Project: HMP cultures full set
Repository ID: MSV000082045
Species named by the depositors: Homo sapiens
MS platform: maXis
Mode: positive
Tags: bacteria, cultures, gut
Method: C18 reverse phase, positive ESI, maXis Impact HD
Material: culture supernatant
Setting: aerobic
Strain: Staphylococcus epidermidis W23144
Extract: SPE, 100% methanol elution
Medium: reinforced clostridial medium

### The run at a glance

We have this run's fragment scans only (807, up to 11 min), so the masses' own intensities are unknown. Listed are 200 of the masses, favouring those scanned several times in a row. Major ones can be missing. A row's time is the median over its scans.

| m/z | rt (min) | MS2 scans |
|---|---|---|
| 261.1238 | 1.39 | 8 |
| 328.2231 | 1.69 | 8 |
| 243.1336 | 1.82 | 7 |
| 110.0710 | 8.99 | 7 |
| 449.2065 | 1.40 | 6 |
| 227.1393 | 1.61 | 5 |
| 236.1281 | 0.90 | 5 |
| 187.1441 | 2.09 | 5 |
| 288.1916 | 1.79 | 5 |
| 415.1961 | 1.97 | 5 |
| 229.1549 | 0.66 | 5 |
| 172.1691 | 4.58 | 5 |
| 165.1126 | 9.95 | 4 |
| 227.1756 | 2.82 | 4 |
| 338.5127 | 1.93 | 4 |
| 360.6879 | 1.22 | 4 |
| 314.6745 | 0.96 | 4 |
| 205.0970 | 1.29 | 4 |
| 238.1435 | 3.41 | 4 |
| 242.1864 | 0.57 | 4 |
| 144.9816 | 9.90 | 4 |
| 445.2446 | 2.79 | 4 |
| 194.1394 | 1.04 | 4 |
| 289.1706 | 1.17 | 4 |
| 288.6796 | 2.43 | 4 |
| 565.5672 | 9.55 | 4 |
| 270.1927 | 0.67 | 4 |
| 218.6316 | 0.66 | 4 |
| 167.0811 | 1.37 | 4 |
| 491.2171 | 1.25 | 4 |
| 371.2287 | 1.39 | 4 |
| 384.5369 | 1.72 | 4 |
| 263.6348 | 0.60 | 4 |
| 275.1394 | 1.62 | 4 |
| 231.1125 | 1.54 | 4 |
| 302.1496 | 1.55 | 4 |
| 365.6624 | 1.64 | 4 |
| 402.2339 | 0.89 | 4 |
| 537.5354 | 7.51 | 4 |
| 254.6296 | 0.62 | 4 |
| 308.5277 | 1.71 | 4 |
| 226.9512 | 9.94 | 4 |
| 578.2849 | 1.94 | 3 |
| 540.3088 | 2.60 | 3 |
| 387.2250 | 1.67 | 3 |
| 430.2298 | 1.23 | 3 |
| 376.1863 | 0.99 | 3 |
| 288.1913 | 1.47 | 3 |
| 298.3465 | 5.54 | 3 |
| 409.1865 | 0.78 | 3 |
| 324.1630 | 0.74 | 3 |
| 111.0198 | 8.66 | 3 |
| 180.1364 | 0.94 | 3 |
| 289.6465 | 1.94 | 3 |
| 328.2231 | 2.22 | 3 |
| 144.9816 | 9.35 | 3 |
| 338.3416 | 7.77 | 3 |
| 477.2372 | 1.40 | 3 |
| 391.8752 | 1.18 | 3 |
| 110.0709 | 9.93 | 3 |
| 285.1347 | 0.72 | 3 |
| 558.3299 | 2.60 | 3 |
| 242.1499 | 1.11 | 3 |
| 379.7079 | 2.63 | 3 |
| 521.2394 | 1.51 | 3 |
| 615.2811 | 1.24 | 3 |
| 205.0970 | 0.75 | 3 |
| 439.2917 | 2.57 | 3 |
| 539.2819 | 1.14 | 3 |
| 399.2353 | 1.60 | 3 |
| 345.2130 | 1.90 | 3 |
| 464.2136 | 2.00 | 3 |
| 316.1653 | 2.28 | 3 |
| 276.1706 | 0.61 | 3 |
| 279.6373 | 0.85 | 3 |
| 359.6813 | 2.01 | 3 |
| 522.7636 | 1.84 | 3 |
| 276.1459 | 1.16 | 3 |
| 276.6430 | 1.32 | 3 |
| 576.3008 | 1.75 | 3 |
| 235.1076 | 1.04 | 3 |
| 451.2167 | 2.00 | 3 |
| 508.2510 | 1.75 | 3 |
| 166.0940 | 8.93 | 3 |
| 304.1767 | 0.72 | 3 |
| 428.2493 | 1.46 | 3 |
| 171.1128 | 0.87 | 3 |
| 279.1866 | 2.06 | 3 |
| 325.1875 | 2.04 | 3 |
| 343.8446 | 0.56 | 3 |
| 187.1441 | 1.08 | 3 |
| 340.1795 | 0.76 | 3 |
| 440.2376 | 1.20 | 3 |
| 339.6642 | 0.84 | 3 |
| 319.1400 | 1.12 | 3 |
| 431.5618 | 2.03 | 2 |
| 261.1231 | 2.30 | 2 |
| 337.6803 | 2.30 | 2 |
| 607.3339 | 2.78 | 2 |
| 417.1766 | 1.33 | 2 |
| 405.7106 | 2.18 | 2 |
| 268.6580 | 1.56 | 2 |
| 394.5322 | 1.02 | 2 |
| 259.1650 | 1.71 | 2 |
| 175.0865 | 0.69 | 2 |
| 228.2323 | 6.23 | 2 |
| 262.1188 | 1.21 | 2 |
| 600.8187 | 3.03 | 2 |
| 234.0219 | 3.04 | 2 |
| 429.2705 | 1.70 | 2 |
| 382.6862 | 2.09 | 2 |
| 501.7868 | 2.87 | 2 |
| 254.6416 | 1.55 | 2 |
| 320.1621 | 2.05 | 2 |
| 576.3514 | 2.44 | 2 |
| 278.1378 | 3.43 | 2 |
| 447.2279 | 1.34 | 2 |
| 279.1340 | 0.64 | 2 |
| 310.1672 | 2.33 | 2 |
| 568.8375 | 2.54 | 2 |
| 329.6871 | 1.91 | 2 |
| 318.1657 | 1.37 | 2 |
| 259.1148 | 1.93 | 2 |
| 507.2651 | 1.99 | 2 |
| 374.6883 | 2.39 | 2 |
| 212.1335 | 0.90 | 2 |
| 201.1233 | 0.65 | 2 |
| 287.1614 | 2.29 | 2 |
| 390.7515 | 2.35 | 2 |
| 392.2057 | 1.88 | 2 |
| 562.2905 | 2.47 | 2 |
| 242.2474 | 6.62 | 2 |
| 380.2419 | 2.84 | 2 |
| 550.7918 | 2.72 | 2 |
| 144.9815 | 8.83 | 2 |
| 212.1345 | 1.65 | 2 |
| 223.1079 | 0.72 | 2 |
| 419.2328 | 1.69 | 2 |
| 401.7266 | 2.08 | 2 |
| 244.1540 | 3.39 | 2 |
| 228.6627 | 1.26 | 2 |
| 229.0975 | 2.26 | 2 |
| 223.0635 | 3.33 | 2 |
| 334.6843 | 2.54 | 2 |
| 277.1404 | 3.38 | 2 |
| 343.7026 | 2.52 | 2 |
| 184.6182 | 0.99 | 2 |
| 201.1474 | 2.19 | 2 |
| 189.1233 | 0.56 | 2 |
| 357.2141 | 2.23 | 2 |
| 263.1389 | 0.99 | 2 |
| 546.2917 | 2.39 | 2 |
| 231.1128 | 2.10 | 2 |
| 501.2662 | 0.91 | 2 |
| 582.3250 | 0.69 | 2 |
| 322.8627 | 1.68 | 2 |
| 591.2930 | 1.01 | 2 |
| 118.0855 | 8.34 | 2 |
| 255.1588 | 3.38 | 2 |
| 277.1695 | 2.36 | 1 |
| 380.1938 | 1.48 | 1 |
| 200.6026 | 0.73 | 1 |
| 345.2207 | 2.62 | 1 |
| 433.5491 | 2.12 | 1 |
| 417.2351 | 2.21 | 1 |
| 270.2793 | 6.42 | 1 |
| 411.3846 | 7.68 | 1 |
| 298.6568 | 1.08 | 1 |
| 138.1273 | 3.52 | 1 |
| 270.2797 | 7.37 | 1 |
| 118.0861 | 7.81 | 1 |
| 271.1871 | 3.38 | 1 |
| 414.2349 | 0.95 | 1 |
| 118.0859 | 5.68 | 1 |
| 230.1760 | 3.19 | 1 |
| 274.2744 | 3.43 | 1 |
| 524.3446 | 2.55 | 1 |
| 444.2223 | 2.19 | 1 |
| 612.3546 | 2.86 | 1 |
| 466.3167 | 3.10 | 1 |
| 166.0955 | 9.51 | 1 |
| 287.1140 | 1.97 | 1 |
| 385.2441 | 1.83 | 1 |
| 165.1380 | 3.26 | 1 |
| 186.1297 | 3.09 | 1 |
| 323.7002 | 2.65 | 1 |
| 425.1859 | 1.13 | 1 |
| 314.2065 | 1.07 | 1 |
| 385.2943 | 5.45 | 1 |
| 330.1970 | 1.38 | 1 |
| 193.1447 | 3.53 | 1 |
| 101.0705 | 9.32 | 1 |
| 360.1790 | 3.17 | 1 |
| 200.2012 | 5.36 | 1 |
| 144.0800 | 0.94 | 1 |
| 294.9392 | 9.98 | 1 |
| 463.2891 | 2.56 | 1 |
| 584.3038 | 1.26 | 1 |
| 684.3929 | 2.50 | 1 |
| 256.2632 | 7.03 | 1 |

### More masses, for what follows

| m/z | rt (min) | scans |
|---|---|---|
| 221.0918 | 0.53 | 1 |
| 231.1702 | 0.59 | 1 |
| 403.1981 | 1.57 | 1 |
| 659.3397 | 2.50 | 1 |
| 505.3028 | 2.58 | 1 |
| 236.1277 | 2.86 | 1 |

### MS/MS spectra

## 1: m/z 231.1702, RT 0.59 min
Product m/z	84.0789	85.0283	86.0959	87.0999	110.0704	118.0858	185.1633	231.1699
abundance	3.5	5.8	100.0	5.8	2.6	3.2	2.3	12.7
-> Peaks explained: 86.0959 C5H12N+, 85.0283 C4H5O2+. [M+H]+ of C11H22N2O3; a weak lead is H-Ile-Val-OH, CCC(C)C(N)C(=O)NC(C(=O)O)C(C)C or something close to it. Class: Carboxylic acids and derivatives.

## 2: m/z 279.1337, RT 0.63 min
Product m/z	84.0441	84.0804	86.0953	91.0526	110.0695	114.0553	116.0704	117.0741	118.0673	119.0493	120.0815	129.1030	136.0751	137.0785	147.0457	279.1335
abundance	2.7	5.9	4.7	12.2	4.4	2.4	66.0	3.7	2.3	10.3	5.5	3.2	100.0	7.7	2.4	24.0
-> Fragment formulas: 136.0751 C8H10NO+, 116.0704 C5H10NO2+. Level 2: tyrosyl-proline | C14H18N2O4 | [M+H]+ | c1cc(O)ccc1CC(N)C(=O)N1CCCC1C(=O)O A positional isomer or stereoisomer could give the same spectrum. Belongs to Carboxylic acids and derivatives.

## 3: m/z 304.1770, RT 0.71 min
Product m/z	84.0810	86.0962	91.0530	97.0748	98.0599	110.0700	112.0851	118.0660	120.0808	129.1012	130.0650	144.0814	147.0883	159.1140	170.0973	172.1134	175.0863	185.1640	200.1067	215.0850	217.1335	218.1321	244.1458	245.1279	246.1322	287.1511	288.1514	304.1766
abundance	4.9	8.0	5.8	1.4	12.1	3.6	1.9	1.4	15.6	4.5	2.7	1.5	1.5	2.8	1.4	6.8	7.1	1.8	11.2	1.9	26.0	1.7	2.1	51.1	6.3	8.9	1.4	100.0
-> Fragments: 245.1279 C14H17N2O2+, 217.1335 C13H17N2O+. [M+H]+ of C15H21N5O2; probably N=C(N)NCCCC1NC(=O)C(Cc2ccccc2)NC1=O or a near isomer. Class: Carboxylic acids and derivatives.

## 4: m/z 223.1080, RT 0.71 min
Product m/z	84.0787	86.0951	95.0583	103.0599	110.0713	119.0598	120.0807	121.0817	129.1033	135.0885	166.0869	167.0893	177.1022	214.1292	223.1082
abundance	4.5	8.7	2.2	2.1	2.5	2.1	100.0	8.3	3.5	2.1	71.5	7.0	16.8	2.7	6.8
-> [M+H]+ of Glycyl-L-phenylalanine (C11H14N2O3); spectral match. NCC(=O)NC(Cc1ccccc1)C(=O)O Isomers are not excluded. Class: Organic acids and derivatives / Carboxylic acids and derivatives.

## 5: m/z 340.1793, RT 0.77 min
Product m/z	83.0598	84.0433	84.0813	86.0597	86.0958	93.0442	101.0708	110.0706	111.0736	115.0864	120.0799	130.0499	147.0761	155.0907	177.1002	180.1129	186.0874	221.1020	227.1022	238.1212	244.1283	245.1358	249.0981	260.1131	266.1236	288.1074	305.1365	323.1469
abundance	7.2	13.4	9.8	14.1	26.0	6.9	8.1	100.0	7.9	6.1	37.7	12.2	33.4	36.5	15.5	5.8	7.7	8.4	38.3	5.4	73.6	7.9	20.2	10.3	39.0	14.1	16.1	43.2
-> [M+H]+ of C18H21N5O2; a weak lead is Alogliptin, Cn1c(=O)cc(N2CCCC(N)C2)n(Cc2ccccc2C#N)c1=O or something close to it. This scan alone may not settle the call.
Structure candidates for C18H21N5O2 [M+H]+, most likely first: Alogliptin, Cn1c(=O)cc(N2CCCC(N)C2)n(Cc2ccccc2C#N)c1=O, p=0.33 | other, p=0.67

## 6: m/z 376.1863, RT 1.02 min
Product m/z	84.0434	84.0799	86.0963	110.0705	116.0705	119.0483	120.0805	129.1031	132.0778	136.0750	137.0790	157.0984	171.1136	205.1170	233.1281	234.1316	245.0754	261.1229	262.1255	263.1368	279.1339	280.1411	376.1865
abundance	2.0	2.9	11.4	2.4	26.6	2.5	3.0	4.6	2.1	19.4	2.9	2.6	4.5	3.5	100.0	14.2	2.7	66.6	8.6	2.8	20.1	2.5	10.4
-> [M+H]+ of C19H25N3O5; probably Pro-Tyr-Pro, O=C(NC(Cc1ccc(O)cc1)C(=O)N1CCCC1C(=O)O)C1CCCN1 or a near isomer.

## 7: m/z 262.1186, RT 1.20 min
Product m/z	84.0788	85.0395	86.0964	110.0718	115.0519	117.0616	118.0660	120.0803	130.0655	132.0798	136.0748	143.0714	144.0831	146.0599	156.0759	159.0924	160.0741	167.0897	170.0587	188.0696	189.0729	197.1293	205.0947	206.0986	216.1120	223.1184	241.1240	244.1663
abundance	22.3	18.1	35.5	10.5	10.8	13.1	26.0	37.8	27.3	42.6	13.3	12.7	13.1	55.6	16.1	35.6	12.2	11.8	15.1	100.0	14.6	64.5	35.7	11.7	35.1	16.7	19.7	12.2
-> [M+H]+ of C13H15N3O3; a weak lead is Glycyl-tryptophan, NCC(=O)NC(Cc1c[nH]c2ccccc12)C(=O)O or something close to it. Class: Carboxylic acids and derivatives.

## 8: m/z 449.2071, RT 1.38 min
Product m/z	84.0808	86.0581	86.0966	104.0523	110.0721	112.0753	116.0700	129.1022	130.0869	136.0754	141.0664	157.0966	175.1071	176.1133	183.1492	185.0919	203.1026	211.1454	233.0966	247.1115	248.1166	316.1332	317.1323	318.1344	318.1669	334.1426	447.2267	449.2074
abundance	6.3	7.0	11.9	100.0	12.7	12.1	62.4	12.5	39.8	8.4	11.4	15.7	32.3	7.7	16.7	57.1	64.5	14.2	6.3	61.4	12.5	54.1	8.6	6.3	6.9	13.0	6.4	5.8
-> [M+H]+ of C18H32N4O7S; probably CSCCC(NC(=O)C(NC(=O)C(N)C(C)O)C(C)O)C(=O)N1CCCC1C(=O)O or a near isomer. Class: Carboxylic acids and derivatives.

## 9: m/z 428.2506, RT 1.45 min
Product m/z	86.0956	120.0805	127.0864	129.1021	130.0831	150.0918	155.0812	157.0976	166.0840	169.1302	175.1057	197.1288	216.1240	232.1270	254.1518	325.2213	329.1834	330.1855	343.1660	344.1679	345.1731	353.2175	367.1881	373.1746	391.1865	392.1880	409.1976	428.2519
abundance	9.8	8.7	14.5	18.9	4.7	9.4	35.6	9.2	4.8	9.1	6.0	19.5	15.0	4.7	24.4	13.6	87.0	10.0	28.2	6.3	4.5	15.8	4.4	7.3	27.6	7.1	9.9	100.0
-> [M+H]+ of C19H33N5O6; probably CC(C)C(N)C(=O)N1CCCC1C(=O)NCC(=O)NC(C(=O)NCC(=O)O)C(C)C or a near isomer. Class: Polypeptides.

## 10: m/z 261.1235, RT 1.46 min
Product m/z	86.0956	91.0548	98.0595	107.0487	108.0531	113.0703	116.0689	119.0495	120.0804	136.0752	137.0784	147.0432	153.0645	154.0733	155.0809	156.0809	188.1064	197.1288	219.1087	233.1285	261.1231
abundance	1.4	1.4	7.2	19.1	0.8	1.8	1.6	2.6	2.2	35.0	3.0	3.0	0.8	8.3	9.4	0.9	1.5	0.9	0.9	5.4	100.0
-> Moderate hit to cyclo(tyrosyl-prolyl), C1(O)=NC(Cc2ccc(O)cc2)C(=O)N2CCCC12; C14H16N2O3 as [M+H]+. The formula is firmer than the structure. Class: Organic acids and derivatives / Carboxylic acids and derivatives.

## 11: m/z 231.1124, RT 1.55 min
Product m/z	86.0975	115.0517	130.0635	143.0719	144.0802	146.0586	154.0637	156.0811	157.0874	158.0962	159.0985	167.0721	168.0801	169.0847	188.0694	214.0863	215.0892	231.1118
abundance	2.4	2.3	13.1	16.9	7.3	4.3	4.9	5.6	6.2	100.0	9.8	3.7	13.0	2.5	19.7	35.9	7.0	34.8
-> Neutral losses: H3N (ammonia) to 214.0863. Marker ions: 130.0635 indolylmethyl (quinolinium). Putatively Tetrahydroharman-3-carboxylic acid (C13H14N2O2, [M+H]+): CC1NC(C(=O)O)Cc2c1[nH]c1ccccc21 Stereochemistry is not determined. (Alkaloids and derivatives > Harmala alkaloids)

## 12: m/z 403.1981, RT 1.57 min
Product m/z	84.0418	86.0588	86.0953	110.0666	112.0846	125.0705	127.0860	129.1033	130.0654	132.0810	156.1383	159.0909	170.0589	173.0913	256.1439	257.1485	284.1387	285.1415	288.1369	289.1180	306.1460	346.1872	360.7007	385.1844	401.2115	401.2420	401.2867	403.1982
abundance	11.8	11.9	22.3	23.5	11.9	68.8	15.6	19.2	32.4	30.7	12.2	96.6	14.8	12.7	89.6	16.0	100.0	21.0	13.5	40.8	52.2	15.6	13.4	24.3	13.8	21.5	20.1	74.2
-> [M+H]+ of C20H26N4O5; a weak lead is CC(O)C(NC(=O)C(Cc1c[nH]c2ccccc12)NC(=O)C1CCCN1)C(=O)O or something close to it. Class: Carboxylic acids and derivatives.

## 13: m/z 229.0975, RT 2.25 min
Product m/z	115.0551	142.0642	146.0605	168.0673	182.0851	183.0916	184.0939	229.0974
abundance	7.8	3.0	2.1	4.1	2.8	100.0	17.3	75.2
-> [M+H]+ of C13H12N2O2, probably CC1=NC(C(=O)O)Cc2c1[nH]c1ccccc21.
Structure candidates for C13H12N2O2 [M+H]+, most likely first: CC1=NC(C(=O)O)Cc2c1[nH]c1ccccc21, p=0.72 | other, p=0.28

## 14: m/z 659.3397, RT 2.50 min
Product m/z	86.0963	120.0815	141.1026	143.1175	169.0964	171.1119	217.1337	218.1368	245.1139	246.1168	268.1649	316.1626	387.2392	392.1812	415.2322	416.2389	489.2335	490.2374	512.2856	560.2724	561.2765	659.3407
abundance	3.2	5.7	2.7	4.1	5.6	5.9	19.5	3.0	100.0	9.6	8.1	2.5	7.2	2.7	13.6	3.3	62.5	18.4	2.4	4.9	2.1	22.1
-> [M+H]+ of C32H46N6O9; probably CC(NC(=O)C(N)C(C)C)C(=O)N1CCCC1C(=O)NC(Cc1ccccc1)C(=O)N1CCCC1C(=O)NC(CCC(=O)O)C(=O)O or a near isomer. Class: Carboxylic acids and derivatives.

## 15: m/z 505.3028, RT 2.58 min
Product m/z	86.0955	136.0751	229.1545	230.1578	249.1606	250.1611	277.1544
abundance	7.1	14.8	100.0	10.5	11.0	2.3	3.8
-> [M+H]+ of C26H40N4O6; a weak lead is CCC(C)C(NC(=O)C1CCCN1C(=O)C(NC(=O)C(N)Cc1ccc(O)cc1)C(C)CC)C(=O)O or something close to it. Class: Polypeptides.
Structure candidates for C26H40N4O6 [M+H]+, most likely first: CCC(C)C(NC(=O)C1CCCN1C(=O)C(NC(=O)C(N)Cc1ccc(O)cc1)C(C)CC)C(=O)O, p=0.38 | CCC(C)C(NC(=O)C1CCCN1C(=O)C(CC(C)C)NC(=O)C(N)Cc1ccc(O)cc1)C(=O)O (in silico), p=0.03 | CCC(C)C(NC(=O)C(N)Cc1ccc(O)cc1)C(=O)N1CCCC1C(=O)NC(CC(C)C)C(=O)O (in silico), p=0.03 | other, p=0.56

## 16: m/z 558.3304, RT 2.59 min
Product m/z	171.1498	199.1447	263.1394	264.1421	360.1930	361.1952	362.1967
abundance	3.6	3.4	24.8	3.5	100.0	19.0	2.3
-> Assigned ions: 360.1930 C19H26N3O4+, 263.1394 C14H19N2O3+. [M+H]+ of C29H43N5O6; probably CC(C)C(N)C(=O)NC(C(=O)N1CCCC1C(=O)N1CCCC1C(=O)NC(Cc1ccccc1)C(=O)O)C(C)C or a near isomer. Class: Polypeptides.

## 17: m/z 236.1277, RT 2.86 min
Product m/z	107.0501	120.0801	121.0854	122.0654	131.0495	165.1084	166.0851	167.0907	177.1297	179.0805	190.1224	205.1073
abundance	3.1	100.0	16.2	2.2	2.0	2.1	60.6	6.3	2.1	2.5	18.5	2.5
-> Assigned ions: 190.1224 C12H16NO+, 166.0851 C9H12NO2+, 131.0495 C9H7O+. Level 2: Phe-C4:0 | C13H17NO3 | [M+H]+ | CCCC(=O)NC(Cc1ccccc1)C(=O)O Stereochemistry is not determined.

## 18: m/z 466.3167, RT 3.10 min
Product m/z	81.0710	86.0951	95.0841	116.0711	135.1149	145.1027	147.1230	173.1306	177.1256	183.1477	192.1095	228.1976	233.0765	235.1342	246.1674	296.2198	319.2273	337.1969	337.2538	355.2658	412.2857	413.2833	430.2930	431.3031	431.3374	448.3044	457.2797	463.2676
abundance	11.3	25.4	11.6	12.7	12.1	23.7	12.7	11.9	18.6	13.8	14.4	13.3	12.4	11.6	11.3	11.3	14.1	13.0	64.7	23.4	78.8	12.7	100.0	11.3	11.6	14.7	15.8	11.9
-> Peaks explained: 430.2930 C26H40NO4+, 412.2857 C26H38NO3+. [M+H]+ of C26H43NO6; a weak lead is glycocholic acid, CC(CCC(=O)NCC(=O)O)C1CCC2C3C(O)CC4CC(O)CCC4(C)C3CC(O)C12C or something close to it. Class: Steroids and steroid derivatives.

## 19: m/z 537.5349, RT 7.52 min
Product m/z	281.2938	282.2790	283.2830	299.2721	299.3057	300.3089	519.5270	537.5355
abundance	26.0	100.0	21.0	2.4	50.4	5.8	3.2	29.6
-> [M+H]+ of C34H68N2O2; a weak lead is N-[2-(hexadecanoylamino)ethyl]hexadecanamide, CCCCCCCCCCCCCCCC(=O)NCCNC(=O)CCCCCCCCCCCCCCC or something close to it. Class: Fatty Acyls.

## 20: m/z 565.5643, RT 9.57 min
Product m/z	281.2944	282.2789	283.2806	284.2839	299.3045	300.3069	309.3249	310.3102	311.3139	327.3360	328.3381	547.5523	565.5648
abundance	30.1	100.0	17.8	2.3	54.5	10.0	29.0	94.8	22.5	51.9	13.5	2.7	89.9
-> Assigned ions: 327.3360 C20H43N2O+, 310.3102 C20H40NO+, 299.3045 C18H39N2O+, 282.2789 C18H36NO+. [M+H]+ of C36H72N2O2; probably N-[2-(hexadecanoylamino)ethyl]octadecanamide, CCCCCCCCCCCCCCCCCC(=O)NCCNC(=O)CCCCCCCCCCCCCCC or a near isomer. Class: Fatty Acyls.

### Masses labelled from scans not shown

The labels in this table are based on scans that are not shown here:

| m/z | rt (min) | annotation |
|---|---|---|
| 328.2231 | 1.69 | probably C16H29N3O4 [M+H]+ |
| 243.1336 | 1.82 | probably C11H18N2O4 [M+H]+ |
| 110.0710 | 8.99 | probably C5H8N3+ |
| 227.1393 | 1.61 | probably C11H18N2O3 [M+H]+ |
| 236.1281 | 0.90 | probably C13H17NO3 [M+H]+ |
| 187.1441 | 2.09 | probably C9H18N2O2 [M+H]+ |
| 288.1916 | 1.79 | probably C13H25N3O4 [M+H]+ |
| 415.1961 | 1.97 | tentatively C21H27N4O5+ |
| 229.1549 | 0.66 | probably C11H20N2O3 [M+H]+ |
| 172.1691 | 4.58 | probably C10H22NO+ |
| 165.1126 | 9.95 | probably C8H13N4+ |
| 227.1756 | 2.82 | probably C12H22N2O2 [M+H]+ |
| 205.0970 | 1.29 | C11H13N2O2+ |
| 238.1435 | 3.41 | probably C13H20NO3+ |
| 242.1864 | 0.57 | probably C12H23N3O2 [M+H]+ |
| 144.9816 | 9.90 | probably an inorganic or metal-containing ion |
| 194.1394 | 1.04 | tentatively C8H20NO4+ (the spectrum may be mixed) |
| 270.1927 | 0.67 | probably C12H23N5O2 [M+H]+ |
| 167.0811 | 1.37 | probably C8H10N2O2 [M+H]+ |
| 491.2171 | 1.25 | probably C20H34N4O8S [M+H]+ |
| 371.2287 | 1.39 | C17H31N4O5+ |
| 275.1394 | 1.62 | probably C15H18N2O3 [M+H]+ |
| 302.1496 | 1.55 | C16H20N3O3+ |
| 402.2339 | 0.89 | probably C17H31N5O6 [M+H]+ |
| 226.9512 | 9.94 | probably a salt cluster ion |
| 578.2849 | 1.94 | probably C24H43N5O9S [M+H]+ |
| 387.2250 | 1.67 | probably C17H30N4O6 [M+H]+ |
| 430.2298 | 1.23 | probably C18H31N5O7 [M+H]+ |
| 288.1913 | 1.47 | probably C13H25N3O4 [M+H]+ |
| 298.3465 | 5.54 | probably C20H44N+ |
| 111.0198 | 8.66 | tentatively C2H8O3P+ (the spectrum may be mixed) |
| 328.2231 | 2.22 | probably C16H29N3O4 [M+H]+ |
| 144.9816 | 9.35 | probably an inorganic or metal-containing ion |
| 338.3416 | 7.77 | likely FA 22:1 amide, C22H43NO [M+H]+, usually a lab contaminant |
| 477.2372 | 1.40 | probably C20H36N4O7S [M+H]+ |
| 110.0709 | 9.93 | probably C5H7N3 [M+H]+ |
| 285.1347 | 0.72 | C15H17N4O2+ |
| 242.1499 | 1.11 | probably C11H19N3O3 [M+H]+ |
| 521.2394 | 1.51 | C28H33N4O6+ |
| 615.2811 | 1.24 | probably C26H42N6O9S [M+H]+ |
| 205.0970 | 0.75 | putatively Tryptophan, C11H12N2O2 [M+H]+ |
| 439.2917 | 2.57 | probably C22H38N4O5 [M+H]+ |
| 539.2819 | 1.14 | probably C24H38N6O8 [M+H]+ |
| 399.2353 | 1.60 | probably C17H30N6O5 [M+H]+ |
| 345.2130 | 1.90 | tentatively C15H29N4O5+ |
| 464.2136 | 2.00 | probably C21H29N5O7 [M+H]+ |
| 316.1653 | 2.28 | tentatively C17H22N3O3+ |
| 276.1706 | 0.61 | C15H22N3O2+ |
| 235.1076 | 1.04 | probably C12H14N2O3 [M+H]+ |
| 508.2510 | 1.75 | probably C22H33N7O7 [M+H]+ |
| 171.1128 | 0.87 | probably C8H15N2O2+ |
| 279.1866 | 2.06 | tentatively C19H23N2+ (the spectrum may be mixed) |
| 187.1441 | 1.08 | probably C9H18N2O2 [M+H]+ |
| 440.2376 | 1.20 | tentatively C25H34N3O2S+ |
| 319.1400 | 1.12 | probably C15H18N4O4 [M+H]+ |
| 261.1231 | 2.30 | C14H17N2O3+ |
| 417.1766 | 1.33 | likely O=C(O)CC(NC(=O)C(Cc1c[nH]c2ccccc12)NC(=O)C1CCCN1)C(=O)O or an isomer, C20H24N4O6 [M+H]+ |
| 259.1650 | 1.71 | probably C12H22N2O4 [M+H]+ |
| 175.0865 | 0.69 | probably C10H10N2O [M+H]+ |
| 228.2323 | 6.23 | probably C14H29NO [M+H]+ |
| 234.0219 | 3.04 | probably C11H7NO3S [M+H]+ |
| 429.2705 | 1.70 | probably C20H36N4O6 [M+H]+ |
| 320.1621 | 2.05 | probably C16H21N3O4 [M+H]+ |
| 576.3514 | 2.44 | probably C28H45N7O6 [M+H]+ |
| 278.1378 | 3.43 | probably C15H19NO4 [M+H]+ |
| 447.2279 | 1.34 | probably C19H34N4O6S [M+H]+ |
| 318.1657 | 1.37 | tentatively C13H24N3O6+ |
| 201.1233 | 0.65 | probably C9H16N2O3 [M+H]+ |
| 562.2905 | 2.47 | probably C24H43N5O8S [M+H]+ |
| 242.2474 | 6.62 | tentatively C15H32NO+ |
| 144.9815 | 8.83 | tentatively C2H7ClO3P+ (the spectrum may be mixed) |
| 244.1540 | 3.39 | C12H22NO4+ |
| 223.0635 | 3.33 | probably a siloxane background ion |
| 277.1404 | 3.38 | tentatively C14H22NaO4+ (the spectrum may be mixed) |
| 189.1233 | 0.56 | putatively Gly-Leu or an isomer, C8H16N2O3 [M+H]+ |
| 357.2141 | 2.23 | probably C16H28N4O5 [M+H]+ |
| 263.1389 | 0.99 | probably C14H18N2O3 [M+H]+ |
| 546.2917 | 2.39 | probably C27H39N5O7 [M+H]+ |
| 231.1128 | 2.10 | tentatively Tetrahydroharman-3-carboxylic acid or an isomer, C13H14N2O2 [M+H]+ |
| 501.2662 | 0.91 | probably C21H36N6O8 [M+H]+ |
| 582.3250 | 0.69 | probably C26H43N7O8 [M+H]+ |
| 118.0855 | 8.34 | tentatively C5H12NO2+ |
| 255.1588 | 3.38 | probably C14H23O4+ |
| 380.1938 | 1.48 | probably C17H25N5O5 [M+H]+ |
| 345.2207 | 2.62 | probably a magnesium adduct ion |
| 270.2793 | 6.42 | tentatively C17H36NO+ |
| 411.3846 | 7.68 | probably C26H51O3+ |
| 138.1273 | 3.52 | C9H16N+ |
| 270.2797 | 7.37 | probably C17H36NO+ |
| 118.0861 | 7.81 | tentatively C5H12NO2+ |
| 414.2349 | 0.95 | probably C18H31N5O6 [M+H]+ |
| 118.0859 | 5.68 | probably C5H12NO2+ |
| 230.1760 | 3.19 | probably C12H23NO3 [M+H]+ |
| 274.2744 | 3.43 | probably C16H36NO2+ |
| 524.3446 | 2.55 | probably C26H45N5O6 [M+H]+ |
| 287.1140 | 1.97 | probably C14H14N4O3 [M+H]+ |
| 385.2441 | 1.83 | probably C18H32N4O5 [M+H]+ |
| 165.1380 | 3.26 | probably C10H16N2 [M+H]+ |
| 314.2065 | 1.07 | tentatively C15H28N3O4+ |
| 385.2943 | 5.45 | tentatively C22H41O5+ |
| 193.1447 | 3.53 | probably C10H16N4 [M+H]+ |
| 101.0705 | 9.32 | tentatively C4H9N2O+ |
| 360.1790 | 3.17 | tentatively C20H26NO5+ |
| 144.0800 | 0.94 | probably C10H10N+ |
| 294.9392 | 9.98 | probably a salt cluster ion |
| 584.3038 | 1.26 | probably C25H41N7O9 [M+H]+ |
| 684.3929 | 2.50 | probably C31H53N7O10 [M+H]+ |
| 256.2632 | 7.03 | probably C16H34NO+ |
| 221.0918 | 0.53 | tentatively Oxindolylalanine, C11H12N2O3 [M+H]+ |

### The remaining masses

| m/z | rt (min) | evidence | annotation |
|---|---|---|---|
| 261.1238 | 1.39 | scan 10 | tentatively cyclo(tyrosyl-prolyl) or an isomer, C14H16N2O3 [M+H]+ |
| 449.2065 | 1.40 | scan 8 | likely CSCCC(NC(=O)C(NC(=O)C(N)C(C)O)C(C)O)C(=O)N1CCCC1C(=O)O or an isomer, C18H32N4O7S [M+H]+ |
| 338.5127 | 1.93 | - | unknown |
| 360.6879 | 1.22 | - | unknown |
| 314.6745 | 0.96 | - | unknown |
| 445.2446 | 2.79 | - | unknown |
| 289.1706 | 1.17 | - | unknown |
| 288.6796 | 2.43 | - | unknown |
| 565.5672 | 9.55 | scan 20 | likely N-[2-(hexadecanoylamino)ethyl]octadecanamide or an isomer, C36H72N2O2 [M+H]+, usually a lab contaminant |
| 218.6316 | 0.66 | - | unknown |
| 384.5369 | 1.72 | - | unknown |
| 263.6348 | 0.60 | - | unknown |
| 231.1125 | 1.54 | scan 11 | putatively Tetrahydroharman-3-carboxylic acid, C13H14N2O2 [M+H]+ |
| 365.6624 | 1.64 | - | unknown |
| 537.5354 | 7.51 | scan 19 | tentatively N-[2-(hexadecanoylamino)ethyl]hexadecanamide or an isomer, C34H68N2O2 [M+H]+, usually a lab contaminant |
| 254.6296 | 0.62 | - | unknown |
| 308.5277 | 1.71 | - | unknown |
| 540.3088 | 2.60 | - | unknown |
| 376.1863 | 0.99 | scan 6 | likely Pro-Tyr-Pro or an isomer, C19H25N3O5 [M+H]+ |
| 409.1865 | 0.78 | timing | probably [2M+H]+ of the molecule that gives 205.0970 (putatively Tryptophan) |
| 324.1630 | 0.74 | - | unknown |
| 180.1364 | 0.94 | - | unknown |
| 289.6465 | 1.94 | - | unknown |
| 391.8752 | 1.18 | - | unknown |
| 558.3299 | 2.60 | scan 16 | likely CC(C)C(N)C(=O)NC(C(=O)N1CCCC1C(=O)N1CCCC1C(=O)NC(Cc1ccccc1)C(=O)O)C(C)C or an isomer, C29H43N5O6 [M+H]+ |
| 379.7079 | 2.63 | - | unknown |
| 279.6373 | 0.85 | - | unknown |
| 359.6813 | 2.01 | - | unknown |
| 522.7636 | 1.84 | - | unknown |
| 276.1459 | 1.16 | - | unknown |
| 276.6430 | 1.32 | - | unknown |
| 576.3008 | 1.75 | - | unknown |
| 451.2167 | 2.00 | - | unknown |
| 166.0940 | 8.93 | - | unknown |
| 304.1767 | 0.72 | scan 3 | likely N=C(N)NCCCC1NC(=O)C(Cc2ccccc2)NC1=O or an isomer, C15H21N5O2 [M+H]+ |
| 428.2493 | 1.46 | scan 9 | likely CC(C)C(N)C(=O)N1CCCC1C(=O)NCC(=O)NC(C(=O)NCC(=O)O)C(C)C or an isomer, C19H33N5O6 [M+H]+ |
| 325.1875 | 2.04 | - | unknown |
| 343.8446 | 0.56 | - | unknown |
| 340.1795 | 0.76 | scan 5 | tentatively Alogliptin or an isomer, C18H21N5O2 [M+H]+ |
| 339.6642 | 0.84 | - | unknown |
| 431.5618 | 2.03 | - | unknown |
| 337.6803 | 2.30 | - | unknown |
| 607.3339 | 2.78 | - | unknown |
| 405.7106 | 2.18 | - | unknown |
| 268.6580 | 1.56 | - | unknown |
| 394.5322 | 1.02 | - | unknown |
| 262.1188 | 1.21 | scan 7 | tentatively Glycyl-tryptophan or an isomer, C13H15N3O3 [M+H]+ |
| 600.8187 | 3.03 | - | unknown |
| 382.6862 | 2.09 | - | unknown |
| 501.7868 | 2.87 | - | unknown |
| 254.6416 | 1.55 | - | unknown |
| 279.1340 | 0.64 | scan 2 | putatively tyrosyl-proline, C14H18N2O4 [M+H]+ |
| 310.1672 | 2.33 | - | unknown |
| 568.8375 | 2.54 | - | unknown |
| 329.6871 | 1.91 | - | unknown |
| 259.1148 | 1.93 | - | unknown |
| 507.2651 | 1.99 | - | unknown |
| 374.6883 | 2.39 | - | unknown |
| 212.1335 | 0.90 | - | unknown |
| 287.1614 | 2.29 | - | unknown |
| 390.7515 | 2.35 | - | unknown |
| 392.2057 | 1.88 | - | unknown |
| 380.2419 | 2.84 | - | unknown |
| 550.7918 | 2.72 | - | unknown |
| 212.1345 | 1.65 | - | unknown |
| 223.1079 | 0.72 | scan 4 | putatively Glycyl-L-phenylalanine, C11H14N2O3 [M+H]+ |
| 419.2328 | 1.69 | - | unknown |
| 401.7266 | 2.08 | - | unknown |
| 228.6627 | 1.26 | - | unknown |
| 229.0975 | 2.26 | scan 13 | likely CC1=NC(C(=O)O)Cc2c1[nH]c1ccccc21, C13H12N2O2 [M+H]+ |
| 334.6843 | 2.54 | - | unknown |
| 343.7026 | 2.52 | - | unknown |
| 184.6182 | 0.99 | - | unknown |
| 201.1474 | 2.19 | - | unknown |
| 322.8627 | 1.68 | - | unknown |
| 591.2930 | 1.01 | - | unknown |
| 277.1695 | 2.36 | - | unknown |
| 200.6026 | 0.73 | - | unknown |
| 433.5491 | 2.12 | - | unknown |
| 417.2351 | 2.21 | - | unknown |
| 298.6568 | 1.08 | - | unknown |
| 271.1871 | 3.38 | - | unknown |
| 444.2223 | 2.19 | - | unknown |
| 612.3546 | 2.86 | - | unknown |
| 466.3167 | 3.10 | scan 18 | tentatively glycocholic acid or an isomer, C26H43NO6 [M+H]+ |
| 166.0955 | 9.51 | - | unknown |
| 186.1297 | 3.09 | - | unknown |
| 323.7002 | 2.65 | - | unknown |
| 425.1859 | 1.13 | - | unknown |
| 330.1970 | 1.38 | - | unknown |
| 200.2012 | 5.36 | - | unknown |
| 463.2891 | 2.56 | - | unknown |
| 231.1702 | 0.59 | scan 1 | tentatively H-Ile-Val-OH or an isomer, C11H22N2O3 [M+H]+ |
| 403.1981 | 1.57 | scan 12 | tentatively CC(O)C(NC(=O)C(Cc1c[nH]c2ccccc12)NC(=O)C1CCCN1)C(=O)O or an isomer, C20H26N4O5 [M+H]+ |
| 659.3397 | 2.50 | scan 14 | likely CC(NC(=O)C(N)C(C)C)C(=O)N1CCCC1C(=O)NC(Cc1ccccc1)C(=O)N1CCCC1C(=O)NC(CCC(=O)O)C(=O)O or an isomer, C32H46N6O9 [M+H]+ |
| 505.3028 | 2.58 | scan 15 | tentatively CCC(C)C(NC(=O)C1CCCN1C(=O)C(NC(=O)C(N)Cc1ccc(O)cc1)C(C)CC)C(=O)O or an isomer, C26H40N4O6 [M+H]+ |
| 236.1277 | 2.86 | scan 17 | putatively Phe-C4:0, C13H17NO3 [M+H]+ |

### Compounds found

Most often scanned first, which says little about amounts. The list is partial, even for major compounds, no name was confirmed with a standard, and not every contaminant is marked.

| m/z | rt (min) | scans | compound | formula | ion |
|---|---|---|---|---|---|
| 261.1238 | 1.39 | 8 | tentatively cyclo(tyrosyl-prolyl) or an isomer | C14H16N2O3 | [M+H]+ |
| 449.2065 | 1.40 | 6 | likely CSCCC(NC(=O)C(NC(=O)C(N)C(C)O)C(C)O)C(=O)N1CCCC1C(=O)O or an isomer | C18H32N4O7S | [M+H]+ |
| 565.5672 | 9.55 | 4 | likely N-[2-(hexadecanoylamino)ethyl]octadecanamide or an isomer, usually a lab contaminant | C36H72N2O2 | [M+H]+ |
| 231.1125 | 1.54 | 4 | putatively Tetrahydroharman-3-carboxylic acid | C13H14N2O2 | [M+H]+ |
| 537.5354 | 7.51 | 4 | tentatively N-[2-(hexadecanoylamino)ethyl]hexadecanamide or an isomer, usually a lab contaminant | C34H68N2O2 | [M+H]+ |
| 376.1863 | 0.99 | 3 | likely Pro-Tyr-Pro or an isomer | C19H25N3O5 | [M+H]+ |
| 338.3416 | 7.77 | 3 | likely FA 22:1 amide, usually a lab contaminant | C22H43NO | [M+H]+ |
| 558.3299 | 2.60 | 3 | likely CC(C)C(N)C(=O)NC(C(=O)N1CCCC1C(=O)N1CCCC1C(=O)NC(Cc1ccccc1)C(=O)O)C(C)C or an isomer | C29H43N5O6 | [M+H]+ |
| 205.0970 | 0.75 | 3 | putatively Tryptophan | C11H12N2O2 | [M+H]+ |
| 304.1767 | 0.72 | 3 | likely N=C(N)NCCCC1NC(=O)C(Cc2ccccc2)NC1=O or an isomer | C15H21N5O2 | [M+H]+ |
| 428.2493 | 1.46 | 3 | likely CC(C)C(N)C(=O)N1CCCC1C(=O)NCC(=O)NC(C(=O)NCC(=O)O)C(C)C or an isomer | C19H33N5O6 | [M+H]+ |
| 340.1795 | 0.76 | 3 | tentatively Alogliptin or an isomer | C18H21N5O2 | [M+H]+ |
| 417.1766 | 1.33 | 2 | likely O=C(O)CC(NC(=O)C(Cc1c[nH]c2ccccc12)NC(=O)C1CCCN1)C(=O)O or an isomer | C20H24N4O6 | [M+H]+ |
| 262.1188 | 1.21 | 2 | tentatively Glycyl-tryptophan or an isomer | C13H15N3O3 | [M+H]+ |
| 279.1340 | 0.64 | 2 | putatively tyrosyl-proline | C14H18N2O4 | [M+H]+ |
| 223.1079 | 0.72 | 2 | putatively Glycyl-L-phenylalanine | C11H14N2O3 | [M+H]+ |
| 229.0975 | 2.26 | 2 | likely CC1=NC(C(=O)O)Cc2c1[nH]c1ccccc21 | C13H12N2O2 | [M+H]+ |
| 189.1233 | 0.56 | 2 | putatively Gly-Leu or an isomer | C8H16N2O3 | [M+H]+ |
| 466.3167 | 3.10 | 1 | tentatively glycocholic acid or an isomer | C26H43NO6 | [M+H]+ |
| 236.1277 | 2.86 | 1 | putatively Phe-C4:0 | C13H17NO3 | [M+H]+ |
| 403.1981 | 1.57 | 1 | tentatively CC(O)C(NC(=O)C(Cc1c[nH]c2ccccc12)NC(=O)C1CCCN1)C(=O)O or an isomer | C20H26N4O5 | [M+H]+ |
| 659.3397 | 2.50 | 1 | likely CC(NC(=O)C(N)C(C)C)C(=O)N1CCCC1C(=O)NC(Cc1ccccc1)C(=O)N1CCCC1C(=O)NC(CCC(=O)O)C(=O)O or an isomer | C32H46N6O9 | [M+H]+ |
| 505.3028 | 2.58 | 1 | tentatively CCC(C)C(NC(=O)C1CCCN1C(=O)C(NC(=O)C(N)Cc1ccc(O)cc1)C(C)CC)C(=O)O or an isomer | C26H40N4O6 | [M+H]+ |
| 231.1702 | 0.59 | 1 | tentatively H-Ile-Val-OH or an isomer | C11H22N2O3 | [M+H]+ |
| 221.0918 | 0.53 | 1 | tentatively Oxindolylalanine | C11H12N2O3 | [M+H]+ |